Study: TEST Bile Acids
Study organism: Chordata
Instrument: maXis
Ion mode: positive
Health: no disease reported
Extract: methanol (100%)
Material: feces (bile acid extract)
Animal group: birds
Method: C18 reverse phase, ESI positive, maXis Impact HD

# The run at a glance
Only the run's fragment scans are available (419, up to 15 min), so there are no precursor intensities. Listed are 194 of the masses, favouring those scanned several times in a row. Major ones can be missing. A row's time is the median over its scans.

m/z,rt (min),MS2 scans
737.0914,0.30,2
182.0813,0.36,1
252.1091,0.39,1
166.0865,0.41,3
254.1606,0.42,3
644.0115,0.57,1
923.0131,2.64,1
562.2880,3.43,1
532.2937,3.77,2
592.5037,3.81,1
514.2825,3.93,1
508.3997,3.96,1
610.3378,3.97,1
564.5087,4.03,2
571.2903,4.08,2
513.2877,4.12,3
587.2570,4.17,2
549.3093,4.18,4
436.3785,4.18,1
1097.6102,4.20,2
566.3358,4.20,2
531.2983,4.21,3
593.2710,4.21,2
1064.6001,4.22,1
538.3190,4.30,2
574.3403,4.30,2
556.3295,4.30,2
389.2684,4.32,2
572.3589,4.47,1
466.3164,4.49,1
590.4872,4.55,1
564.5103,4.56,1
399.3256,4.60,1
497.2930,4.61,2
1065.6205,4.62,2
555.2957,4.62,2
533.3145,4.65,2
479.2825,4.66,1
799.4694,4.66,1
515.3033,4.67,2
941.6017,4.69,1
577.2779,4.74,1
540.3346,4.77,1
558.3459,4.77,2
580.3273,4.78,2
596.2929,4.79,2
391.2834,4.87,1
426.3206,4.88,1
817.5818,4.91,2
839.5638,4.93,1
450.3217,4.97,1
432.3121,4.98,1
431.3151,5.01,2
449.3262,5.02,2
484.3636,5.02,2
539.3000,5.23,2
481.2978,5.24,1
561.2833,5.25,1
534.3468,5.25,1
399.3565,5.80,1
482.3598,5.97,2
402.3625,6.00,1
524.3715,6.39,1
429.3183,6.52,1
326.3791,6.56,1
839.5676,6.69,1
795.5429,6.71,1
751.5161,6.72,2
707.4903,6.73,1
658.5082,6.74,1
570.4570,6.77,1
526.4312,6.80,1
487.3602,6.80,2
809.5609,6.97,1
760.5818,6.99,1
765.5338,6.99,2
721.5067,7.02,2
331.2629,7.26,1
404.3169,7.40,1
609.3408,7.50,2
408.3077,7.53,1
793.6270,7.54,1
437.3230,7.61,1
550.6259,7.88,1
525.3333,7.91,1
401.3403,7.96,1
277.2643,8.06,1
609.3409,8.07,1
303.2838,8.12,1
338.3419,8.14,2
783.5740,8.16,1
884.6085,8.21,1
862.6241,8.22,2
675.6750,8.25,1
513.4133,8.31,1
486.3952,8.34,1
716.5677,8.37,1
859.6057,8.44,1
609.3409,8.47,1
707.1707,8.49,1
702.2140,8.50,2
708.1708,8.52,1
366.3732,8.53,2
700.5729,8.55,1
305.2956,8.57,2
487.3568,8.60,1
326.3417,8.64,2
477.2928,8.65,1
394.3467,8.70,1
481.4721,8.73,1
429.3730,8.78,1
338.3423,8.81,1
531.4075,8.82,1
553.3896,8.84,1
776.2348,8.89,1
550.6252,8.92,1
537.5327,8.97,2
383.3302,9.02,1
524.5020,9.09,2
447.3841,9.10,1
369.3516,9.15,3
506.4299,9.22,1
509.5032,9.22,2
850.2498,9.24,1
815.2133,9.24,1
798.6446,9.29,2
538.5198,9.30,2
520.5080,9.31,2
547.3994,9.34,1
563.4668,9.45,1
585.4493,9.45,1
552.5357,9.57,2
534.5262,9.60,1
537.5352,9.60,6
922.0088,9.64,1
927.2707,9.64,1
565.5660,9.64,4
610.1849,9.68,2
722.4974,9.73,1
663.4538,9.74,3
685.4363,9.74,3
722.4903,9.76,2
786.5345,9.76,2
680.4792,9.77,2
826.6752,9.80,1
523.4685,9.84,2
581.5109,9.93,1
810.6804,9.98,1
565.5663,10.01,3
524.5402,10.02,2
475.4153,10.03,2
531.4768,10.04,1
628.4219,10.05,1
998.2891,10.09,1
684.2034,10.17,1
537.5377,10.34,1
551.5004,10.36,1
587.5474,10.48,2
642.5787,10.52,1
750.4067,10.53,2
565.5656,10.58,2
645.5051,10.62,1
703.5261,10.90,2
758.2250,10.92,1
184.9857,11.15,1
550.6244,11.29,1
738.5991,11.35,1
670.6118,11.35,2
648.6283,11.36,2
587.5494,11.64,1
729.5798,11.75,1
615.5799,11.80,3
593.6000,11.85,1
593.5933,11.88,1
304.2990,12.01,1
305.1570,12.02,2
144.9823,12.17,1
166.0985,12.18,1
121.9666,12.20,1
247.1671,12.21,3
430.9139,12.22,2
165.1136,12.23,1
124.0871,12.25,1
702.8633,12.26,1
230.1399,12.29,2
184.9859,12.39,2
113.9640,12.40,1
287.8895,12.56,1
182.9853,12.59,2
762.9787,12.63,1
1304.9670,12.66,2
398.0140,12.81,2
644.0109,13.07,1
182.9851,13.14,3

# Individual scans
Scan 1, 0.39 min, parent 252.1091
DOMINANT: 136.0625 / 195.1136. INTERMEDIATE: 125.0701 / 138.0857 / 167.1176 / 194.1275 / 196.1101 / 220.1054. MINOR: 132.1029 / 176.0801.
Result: Tentatively Deoxyadenosine, Nc1ncnc2c1ncn2C1CC(O)C(CO)O1 (C10H13N5O3, [M+H]+). A better scan would help confirm this. (p = 0.56).
Annotated peaks: m/z 125.0701 C6H9N2O+ (C4H5N3O2 lost); m/z 136.0625 C5H6N5+ (C5H8O3 lost)
Chance of each structure for C10H13N5O3 [M+H]+: Deoxyadenosine, Nc1ncnc2c1ncn2C1CC(O)C(CO)O1 0.56; 5'-deoxyadenosine, CC1OC(n2cnc3c(N)ncnc32)C(O)C1O 0.04; cordycepin, Nc1ncnc2c1ncn2C1OC(CO)CC1O 0.03; none of these 0.37

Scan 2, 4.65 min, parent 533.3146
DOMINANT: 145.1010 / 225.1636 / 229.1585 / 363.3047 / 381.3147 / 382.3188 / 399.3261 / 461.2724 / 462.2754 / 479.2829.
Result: [M+H]+ of C27H48O8S; a weak lead is 5b-Cyprinol sulfate, CC(CCCC(CO)COS(=O)(=O)O)C1CCC2C3C(O)CC4CC(O)CCC4(C)C3CC(O)C12C or something close to it. (p = 0.65). Class: Steroids and steroid derivatives.
Annotated peaks: m/z 145.1010 C11H13+; m/z 225.1636 C17H21+; m/z 229.1585 C16H21O+; m/z 461.2724 C27H41O4S+; m/z 479.2829 C27H43O5S+ (3 H2O lost)

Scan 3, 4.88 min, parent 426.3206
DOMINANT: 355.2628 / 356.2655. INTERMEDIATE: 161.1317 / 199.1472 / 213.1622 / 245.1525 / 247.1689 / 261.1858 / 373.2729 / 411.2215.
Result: cholic acid, CC(CCC(=O)O)C1CCC2C3C(O)CC4CC(O)CCC4(C)C3CC(O)C12C or a close isomer (C24H40O5, [M+NH4]+). (p = 0.97). Class: Steroids and steroid derivatives.
Annotated peaks: m/z 161.1317 C12H17+; m/z 199.1472 C15H19+; m/z 355.2628 C24H35O2+; m/z 373.2729 C24H37O3+ (2 H2O + NH3 lost)
Chance of each structure for C24H40O5 [M+NH4]+: cholic acid, CC(CCC(=O)O)C1CCC2C3C(O)CC4CC(O)CCC4(C)C3CC(O)C12C 0.44; Muricholic acid, CC(CCC(=O)O)C1CCC2C3C(O)C(O)C4CC(O)CCC4(C)C3CCC12C 0.10; CC(CCC(=O)O)C1C(O)CC2C3C(O)CC4CCCCC4(C)C3CC(O)C21C 0.07; CC(CCC(=O)O)C1CC(O)C2C3CCC4CC(O)CCC4(C)C3C(O)CC12C 0.05; 1,3,12-Trihydroxycholan-24-oic acid, CC(CCC(=O)O)C1CCC2C3CCC4CC(O)CC(O)C4(C)C3CC(O)C12C 0.04; none of these 0.30

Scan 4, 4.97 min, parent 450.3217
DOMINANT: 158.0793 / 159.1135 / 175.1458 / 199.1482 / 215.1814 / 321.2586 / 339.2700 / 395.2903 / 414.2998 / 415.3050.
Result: Tentatively glycodeoxycholic acid, CC(CCC(=O)NCC(=O)O)C1CCC2C3CCC4CC(O)CCC4(C)C3CC(O)C12C (C26H43NO5, [M+H]+).

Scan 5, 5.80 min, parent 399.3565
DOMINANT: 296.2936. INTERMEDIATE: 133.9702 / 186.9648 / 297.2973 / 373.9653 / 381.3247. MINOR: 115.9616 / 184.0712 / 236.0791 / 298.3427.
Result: [M+H]+ of C23H46N2O3; probably pendecamaine, CCCCCCCCCCCCCCCC(=O)NCCC[N+](C)(C)CC(=O)[O-] or a near isomer. (p = 0.72). Class: Carboxylic acids and derivatives.
Annotated peaks: m/z 296.2936 C19H38NO+ (C4H9NO2 lost)

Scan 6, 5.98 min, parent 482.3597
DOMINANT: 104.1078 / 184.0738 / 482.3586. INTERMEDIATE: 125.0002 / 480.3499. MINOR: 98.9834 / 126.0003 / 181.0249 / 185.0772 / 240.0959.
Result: C24H52NO6P, seen as [M+H]+: LPC O-16:0. (ether lysophosphatidylcholine).
Annotated peaks: m/z 104.1078 C5H14NO+; m/z 125.0002 C2H6O4P+; m/z 184.0738 C5H15NO4P+; m/z 482.3586 C24H53NO6P+ precursor

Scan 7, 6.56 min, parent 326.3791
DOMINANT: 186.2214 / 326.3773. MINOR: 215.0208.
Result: [M]+ of C22H48N; a weak lead is Didecyl-dimethylammonium, CCCCCCCCCC[N+](C)(C)CCCCCCCCCC or something close to it. (p = 0.57). Class: Organonitrogen compounds. A better scan would help confirm this.
Annotated peaks: m/z 186.2214 C12H28N+ (C10H20 lost); m/z 326.3773 C22H48N+ precursor

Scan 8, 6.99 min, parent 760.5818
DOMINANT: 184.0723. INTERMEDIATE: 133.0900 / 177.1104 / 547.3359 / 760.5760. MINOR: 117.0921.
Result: PC 34:1, C42H82NO8P, [M+H]+; phosphatidylcholine by its class-specific fragments.

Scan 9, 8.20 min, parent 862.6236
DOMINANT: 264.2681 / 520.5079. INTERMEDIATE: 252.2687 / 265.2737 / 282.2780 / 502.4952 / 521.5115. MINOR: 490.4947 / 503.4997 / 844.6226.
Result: C46H87NO13, seen as [M+H]+: Hex2Cer 18:1;O2/16:0. Class: dihexosylceramide.
Annotated peaks: m/z 252.2687 C17H34N+; m/z 264.2681 C18H34N+; m/z 282.2780 C18H36NO+; m/z 520.5079 C34H66NO2+

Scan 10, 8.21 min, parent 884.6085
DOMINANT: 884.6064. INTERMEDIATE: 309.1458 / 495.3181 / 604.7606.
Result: Elutes with scan 9, and the two masses fit one molecule, C46H87NO13, as [M+H]+ there and [M+Na]+ here. A weak lead: Hex2Cer 34:1;O2, C46H87NO13, [M+Na]+. Another ion of the same compound would help confirm this. (p = 0.66).
Annotated peaks: m/z 495.3181 C24H47O10+; m/z 884.6064 C46H87NNaO13+ precursor

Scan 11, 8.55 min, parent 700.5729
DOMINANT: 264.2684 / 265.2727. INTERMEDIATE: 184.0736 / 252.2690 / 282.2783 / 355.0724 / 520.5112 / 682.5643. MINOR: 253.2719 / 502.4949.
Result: Lipid: HexCer 18:1;O2/16:0 (C40H77NO8, [M+H]+).
Annotated peaks: m/z 252.2690 C17H34N+; m/z 264.2684 C18H34N+; m/z 282.2783 C18H36NO+; m/z 682.5643 C40H76NO7+ (H2O lost)

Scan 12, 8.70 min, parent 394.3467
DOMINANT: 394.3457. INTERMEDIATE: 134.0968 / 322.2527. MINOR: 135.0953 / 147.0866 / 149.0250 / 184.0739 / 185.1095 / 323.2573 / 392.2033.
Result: [M+H]+ of C28H43N, probably DODPA, CC(C)(C)CC(C)(C)c1ccc(Nc2ccc(C(C)(C)CC(C)(C)C)cc2)cc1. (p = 0.72). Class: Benzene and substituted derivatives. A better scan would help confirm this.
Annotated peaks: m/z 134.0968 C9H12N+; m/z 322.2527 C23H32N+ from *C(C)(C)c1ccc(Nc2ccc(C(C)(C)CC(C)(C)C)cc2)cc1; m/z 394.3457 C28H44N+ precursor
Chance of each structure for C28H43N [M+H]+: DODPA, CC(C)(C)CC(C)(C)c1ccc(Nc2ccc(C(C)(C)CC(C)(C)C)cc2)cc1 0.72; CCC(C)CC(C)(C)c1ccc(Nc2ccc(C(C)(C)CC(C)(C)C)cc2)cc1 0.08; CC(C)CCC(C)(C)c1ccc(Nc2ccc(C(C)(C)CC(C)(C)C)cc2)cc1 0.03; none of these 0.17

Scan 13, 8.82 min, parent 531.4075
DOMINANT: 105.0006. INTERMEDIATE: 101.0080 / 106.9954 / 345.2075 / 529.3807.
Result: [M+H]+ of C30H58O5S; probably CCCCCCCCCCCCOC(=O)CCSCCC(=O)OCCCCCCC(O)CCCCC or a near isomer. (p = 0.82). Class: Carboxylic acids and derivatives.
Annotated peaks: m/z 105.0006 C3H5O2S+

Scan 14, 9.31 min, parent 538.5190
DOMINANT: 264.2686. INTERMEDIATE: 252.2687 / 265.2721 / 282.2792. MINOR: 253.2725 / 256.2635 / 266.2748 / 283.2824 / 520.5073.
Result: Level 3: Cer 18:1;O2/16:0 | C34H67NO3 | [M+H]+. Double-bond positions are not determined.
Annotated peaks: m/z 252.2687 C17H34N+; m/z 264.2686 C18H34N+; m/z 282.2792 C18H36NO+

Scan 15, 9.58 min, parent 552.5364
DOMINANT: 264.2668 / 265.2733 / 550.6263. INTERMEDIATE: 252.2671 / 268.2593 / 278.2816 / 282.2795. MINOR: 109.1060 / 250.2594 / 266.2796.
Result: Cer 18:1;O2/17:0, C35H69NO3, [M+H]+; ceramide by its class-specific fragments.
Annotated peaks: m/z 282.2795 C18H36NO+

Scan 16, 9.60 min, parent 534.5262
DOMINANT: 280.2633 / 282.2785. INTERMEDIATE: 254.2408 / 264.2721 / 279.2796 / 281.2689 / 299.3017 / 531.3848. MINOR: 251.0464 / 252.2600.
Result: A weak lead: Cer 35:1;O2, C35H69NO3, [M+H-H2O]+. A better scan would help confirm this. (p = 0.57).
Annotated peaks: m/z 280.2633 C18H34NO+; m/z 282.2785 C18H36NO+

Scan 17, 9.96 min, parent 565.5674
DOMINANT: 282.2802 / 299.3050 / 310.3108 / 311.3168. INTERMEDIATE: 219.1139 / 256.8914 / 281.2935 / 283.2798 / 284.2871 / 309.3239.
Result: [M+H]+ of C36H72N2O2; probably N-[2-(hexadecanoylamino)ethyl]octadecanamide, CCCCCCCCCCCCCCCCCC(=O)NCCNC(=O)CCCCCCCCCCCCCCC or a near isomer. (p = 0.71).
Annotated peaks: m/z 282.2802 C18H36NO+; m/z 299.3050 C18H39N2O+; m/z 310.3108 C20H40NO+

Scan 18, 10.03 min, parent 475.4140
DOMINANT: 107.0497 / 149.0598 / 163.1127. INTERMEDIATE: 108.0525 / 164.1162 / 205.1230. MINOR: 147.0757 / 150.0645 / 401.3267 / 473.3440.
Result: [M+H]+ of C31H54O3; a weak lead is octadecyl 3-(3-tert-butyl-4-hydroxyphenyl)propanoate, CCCCCCCCCCCCCCCCCCOC(=O)CCc1ccc(O)c(C(C)(C)C)c1 or something close to it. (p = 0.69). Class: Fatty Acyls.
Annotated peaks: m/z 107.0497 C7H7O+; m/z 149.0598 C9H9O2+; m/z 205.1230 C13H17O2+

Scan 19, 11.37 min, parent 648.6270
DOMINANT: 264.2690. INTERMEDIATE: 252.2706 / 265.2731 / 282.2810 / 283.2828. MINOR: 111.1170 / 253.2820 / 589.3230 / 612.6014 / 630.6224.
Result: [M+H]+ of Cer 18:1;O2/24:1, C42H81NO3 (rule-based lipid annotation).
Annotated peaks: m/z 264.2690 C18H34N+

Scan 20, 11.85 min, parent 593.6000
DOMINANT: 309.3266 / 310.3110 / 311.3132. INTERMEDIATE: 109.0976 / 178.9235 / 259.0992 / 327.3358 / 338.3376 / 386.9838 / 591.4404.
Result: [M+H]+ of C38H76N2O2; probably CCCCCCCCCCCCCCCCCC(=O)NCCNC(=O)CCCCCCCCCCCCCCCCC or a near isomer. (p = 0.73). Class: Fatty Acyls.
Annotated peaks: m/z 309.3266 C20H41N2+; m/z 310.3110 C20H40NO+; m/z 327.3358 C20H43N2O+

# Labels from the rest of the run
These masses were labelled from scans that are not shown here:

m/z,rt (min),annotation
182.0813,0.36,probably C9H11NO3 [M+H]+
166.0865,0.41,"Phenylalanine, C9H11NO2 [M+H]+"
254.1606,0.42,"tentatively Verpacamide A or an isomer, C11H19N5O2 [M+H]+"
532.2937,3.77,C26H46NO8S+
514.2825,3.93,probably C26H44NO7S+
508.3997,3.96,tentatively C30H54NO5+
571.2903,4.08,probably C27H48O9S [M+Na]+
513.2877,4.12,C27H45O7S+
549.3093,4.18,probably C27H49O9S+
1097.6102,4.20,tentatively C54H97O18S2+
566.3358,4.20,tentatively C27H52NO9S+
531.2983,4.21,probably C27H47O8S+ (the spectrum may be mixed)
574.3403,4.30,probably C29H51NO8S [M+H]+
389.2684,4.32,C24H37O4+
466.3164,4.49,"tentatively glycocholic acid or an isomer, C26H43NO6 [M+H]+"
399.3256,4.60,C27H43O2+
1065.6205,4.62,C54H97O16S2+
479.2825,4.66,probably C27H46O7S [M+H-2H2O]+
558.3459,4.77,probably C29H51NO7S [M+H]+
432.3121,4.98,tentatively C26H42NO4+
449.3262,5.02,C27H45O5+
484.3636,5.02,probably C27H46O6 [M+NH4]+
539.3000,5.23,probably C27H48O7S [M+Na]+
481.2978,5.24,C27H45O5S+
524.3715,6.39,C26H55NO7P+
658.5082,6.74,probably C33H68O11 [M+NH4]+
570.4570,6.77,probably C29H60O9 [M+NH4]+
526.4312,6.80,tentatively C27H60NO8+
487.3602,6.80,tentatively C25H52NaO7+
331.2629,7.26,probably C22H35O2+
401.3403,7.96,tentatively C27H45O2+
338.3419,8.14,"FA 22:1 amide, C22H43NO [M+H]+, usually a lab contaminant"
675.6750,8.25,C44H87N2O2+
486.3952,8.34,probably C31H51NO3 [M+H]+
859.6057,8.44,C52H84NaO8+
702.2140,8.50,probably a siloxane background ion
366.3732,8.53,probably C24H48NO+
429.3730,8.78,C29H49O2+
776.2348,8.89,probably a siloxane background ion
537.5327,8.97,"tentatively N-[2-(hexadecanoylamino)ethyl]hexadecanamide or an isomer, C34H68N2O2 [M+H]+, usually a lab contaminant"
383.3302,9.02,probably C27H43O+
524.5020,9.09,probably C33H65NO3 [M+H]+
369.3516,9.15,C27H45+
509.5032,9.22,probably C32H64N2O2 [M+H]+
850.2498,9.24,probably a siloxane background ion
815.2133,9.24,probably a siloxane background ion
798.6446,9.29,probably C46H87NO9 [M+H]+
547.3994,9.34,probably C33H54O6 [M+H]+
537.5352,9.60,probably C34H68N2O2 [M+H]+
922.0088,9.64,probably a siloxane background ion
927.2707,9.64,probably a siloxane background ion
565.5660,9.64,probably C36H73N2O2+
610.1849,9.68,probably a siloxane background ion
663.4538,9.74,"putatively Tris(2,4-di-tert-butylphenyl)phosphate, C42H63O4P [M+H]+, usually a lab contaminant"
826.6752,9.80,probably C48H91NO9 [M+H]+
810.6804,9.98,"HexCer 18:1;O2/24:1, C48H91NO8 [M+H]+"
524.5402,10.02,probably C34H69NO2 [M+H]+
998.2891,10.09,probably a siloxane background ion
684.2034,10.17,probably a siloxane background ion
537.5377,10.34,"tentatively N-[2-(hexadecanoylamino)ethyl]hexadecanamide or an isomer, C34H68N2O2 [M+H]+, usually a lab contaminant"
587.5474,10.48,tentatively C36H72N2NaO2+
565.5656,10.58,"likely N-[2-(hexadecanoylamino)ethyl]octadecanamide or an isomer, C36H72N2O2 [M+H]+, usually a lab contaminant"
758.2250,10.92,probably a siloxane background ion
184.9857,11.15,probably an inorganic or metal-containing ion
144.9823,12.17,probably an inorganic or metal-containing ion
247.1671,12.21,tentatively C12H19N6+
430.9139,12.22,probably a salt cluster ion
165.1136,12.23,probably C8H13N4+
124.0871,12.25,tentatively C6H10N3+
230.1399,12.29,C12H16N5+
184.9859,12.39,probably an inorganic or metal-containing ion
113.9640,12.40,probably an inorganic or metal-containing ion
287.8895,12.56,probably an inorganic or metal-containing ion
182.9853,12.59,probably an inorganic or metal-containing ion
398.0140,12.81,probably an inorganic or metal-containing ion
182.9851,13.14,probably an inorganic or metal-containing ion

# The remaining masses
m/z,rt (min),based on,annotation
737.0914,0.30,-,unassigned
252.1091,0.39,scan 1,"tentatively Deoxyadenosine, C10H13N5O3 [M+H]+"
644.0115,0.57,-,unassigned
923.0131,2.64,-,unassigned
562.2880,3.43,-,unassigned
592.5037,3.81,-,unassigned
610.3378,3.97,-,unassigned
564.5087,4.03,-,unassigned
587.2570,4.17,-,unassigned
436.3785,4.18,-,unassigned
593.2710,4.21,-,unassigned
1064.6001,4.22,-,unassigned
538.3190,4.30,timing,probably [M+H-2H2O]+ of the molecule that gives 574.3403 (C29H51NO8S)
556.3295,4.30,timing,probably [M+H-H2O]+ of the molecule that gives 574.3403 (C29H51NO8S)
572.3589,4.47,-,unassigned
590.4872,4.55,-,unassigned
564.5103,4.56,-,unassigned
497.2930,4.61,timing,probably [M+H-2H2O]+ of the molecule that gives 533.3145 (tentatively 5b-Cyprinol sulfate or an isomer)
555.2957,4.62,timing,probably [M+Na]+ of the molecule that gives 533.3145 (tentatively 5b-Cyprinol sulfate or an isomer)
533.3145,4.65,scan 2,"tentatively 5b-Cyprinol sulfate or an isomer, C27H48O8S [M+H]+"
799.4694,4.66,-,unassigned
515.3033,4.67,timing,probably [M+H-H2O]+ of the molecule that gives 533.3145 (tentatively 5b-Cyprinol sulfate or an isomer)
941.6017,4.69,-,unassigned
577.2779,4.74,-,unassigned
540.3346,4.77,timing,probably [M+H-H2O]+ of the molecule that gives 558.3459 (C29H51NO7S)
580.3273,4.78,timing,probably [M+Na]+ of the molecule that gives 558.3459 (C29H51NO7S)
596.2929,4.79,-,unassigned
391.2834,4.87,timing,probably [M+H-H2O]+ of the molecule that gives 426.3206 (cholic acid or an isomer)
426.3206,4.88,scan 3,"cholic acid or an isomer, C24H40O5 [M+NH4]+"
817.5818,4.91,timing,probably [2M+H]+ of the molecule that gives 426.3206 (cholic acid or an isomer)
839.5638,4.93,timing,probably [2M+Na]+ of the molecule that gives 426.3206 (cholic acid or an isomer)
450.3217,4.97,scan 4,"tentatively glycodeoxycholic acid, C26H43NO5 [M+H]+"
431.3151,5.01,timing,probably [M+H-2H2O]+ of the molecule that gives 484.3636 (C27H46O6)
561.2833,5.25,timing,probably [M+2Na-H]+ of the molecule that gives 539.3000 (C27H48O7S)
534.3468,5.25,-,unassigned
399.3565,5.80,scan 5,"likely pendecamaine or an isomer, C23H46N2O3 [M+H]+, usually a lab contaminant"
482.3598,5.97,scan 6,"putatively LPC O-16:0, C24H52NO6P [M+H]+"
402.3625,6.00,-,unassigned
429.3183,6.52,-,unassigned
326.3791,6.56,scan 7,"tentatively Didecyl-dimethylammonium or an isomer, C22H48N [M]+, usually a lab contaminant"
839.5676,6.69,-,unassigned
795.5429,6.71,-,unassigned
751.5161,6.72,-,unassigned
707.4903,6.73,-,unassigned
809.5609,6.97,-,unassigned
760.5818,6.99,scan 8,"PC 34:1, C42H82NO8P [M+H]+"
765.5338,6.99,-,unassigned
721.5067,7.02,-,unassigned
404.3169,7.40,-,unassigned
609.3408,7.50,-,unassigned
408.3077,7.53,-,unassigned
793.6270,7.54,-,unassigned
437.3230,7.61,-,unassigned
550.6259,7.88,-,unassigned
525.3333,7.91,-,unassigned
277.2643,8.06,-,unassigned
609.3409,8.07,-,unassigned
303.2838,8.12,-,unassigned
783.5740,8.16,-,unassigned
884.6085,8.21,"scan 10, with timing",probably [M+Na]+ of the molecule that gives 862.6241 (putatively Hex2Cer 18:1;O2/16:0)
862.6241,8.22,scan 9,"putatively Hex2Cer 18:1;O2/16:0, C46H87NO13 [M+H]+"
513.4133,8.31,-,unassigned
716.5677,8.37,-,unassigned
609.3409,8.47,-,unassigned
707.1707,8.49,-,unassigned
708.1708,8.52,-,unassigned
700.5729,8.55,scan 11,"HexCer 18:1;O2/16:0, C40H77NO8 [M+H]+"
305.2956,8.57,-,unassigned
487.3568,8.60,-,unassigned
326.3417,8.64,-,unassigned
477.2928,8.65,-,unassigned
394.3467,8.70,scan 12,"likely DODPA, C28H43N [M+H]+, usually a lab contaminant"
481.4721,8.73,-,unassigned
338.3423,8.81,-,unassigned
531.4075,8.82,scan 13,"likely CCCCCCCCCCCCOC(=O)CCSCCC(=O)OCCCCCCC(O)CCCCC or an isomer, C30H58O5S [M+H]+, usually a lab contaminant"
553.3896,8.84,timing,"probably [M+Na]+ of the molecule that gives 531.4075 (likely CCCCCCCCCCCCOC(=O)CCSCCC(=O)OCCCCCCC(O)CCCCC or an isomer), usually a lab contaminant"
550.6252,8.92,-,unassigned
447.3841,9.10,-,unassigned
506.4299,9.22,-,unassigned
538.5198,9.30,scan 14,"Cer 18:1;O2/16:0, C34H67NO3 [M+H]+"
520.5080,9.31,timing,probably [M+H-H2O]+ of the molecule that gives 538.5198 (Cer 18:1;O2/16:0)
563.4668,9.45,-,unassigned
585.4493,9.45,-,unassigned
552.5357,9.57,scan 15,"Cer 18:1;O2/17:0, C35H69NO3 [M+H]+"
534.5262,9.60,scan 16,"tentatively Cer 35:1;O2, C35H69NO3 [M+H-H2O]+"
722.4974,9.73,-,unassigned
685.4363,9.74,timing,"probably [M+Na]+ of the molecule that gives 663.4538 (putatively Tris(2,4-di-tert-butylphenyl)phosphate), usually a lab contaminant"
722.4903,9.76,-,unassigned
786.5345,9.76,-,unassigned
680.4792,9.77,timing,"probably [M+NH4]+ of the molecule that gives 663.4538 (putatively Tris(2,4-di-tert-butylphenyl)phosphate), usually a lab contaminant"
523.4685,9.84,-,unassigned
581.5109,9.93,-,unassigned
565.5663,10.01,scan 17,"likely N-[2-(hexadecanoylamino)ethyl]octadecanamide or an isomer, C36H72N2O2 [M+H]+, usually a lab contaminant"
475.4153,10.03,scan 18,"tentatively octadecyl 3-(3-tert-butyl-4-hydroxyphenyl)propanoate or an isomer, C31H54O3 [M+H]+, usually a lab contaminant"
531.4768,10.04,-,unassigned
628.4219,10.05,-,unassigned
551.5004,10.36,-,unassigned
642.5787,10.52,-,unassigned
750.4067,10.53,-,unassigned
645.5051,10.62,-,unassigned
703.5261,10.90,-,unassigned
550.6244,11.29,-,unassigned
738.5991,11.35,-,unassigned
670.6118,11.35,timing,probably [M+Na]+ of the molecule that gives 648.6283 (Cer 18:1;O2/24:1)
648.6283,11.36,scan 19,"Cer 18:1;O2/24:1, C42H81NO3 [M+H]+"
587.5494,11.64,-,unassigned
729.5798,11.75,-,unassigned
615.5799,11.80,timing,"probably [M+Na]+ of the molecule that gives 593.6000 (C38H76N2O2), usually a lab contaminant"
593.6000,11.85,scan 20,"likely CCCCCCCCCCCCCCCCCC(=O)NCCNC(=O)CCCCCCCCCCCCCCCCC or an isomer, C38H76N2O2 [M+H]+, usually a lab contaminant"
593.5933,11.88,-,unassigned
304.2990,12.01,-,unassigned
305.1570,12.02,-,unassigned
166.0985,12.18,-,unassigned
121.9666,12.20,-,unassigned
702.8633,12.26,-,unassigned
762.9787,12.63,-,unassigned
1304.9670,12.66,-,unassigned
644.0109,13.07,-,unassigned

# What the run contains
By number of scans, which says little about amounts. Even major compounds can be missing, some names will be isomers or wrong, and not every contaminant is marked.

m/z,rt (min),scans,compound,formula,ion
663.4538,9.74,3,"putatively Tris(2,4-di-tert-butylphenyl)phosphate, usually a lab contaminant",C42H63O4P,[M+H]+
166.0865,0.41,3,Phenylalanine,C9H11NO2,[M+H]+
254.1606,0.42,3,tentatively Verpacamide A or an isomer,C11H19N5O2,[M+H]+
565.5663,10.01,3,"likely N-[2-(hexadecanoylamino)ethyl]octadecanamide or an isomer, usually a lab contaminant",C36H72N2O2,[M+H]+
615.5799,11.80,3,"likely CCCCCCCCCCCCCCCCCC(=O)NCCNC(=O)CCCCCCCCCCCCCCCCC or an isomer, usually a lab contaminant",C38H76N2O2,probably [M+Na]+
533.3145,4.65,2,tentatively 5b-Cyprinol sulfate or an isomer,C27H48O8S,[M+H]+
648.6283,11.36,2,Cer 18:1;O2/24:1,C42H81NO3,[M+H]+
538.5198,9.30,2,Cer 18:1;O2/16:0,C34H67NO3,[M+H]+
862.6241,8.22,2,putatively Hex2Cer 18:1;O2/16:0,C46H87NO13,[M+H]+
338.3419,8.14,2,"FA 22:1 amide, usually a lab contaminant",C22H43NO,[M+H]+
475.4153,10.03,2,"tentatively octadecyl 3-(3-tert-butyl-4-hydroxyphenyl)propanoate or an isomer, usually a lab contaminant",C31H54O3,[M+H]+
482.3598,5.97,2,putatively LPC O-16:0,C24H52NO6P,[M+H]+
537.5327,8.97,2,"tentatively N-[2-(hexadecanoylamino)ethyl]hexadecanamide or an isomer, usually a lab contaminant",C34H68N2O2,[M+H]+
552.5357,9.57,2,Cer 18:1;O2/17:0,C35H69NO3,[M+H]+
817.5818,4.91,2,cholic acid or an isomer,C24H40O5,probably [2M+H]+
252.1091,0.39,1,tentatively Deoxyadenosine,C10H13N5O3,[M+H]+
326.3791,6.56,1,"tentatively Didecyl-dimethylammonium or an isomer, usually a lab contaminant",C22H48N,[M]+
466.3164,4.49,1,tentatively glycocholic acid or an isomer,C26H43NO6,[M+H]+
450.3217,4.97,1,tentatively glycodeoxycholic acid,C26H43NO5,[M+H]+
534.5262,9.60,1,tentatively Cer 35:1;O2,C35H69NO3,[M+H-H2O]+
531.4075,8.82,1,"likely CCCCCCCCCCCCOC(=O)CCSCCC(=O)OCCCCCCC(O)CCCCC or an isomer, usually a lab contaminant",C30H58O5S,[M+H]+
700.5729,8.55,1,HexCer 18:1;O2/16:0,C40H77NO8,[M+H]+
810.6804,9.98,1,HexCer 18:1;O2/24:1,C48H91NO8,[M+H]+
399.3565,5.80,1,"likely pendecamaine or an isomer, usually a lab contaminant",C23H46N2O3,[M+H]+
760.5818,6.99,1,PC 34:1,C42H82NO8P,[M+H]+
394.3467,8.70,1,"likely DODPA, usually a lab contaminant",C28H43N,[M+H]+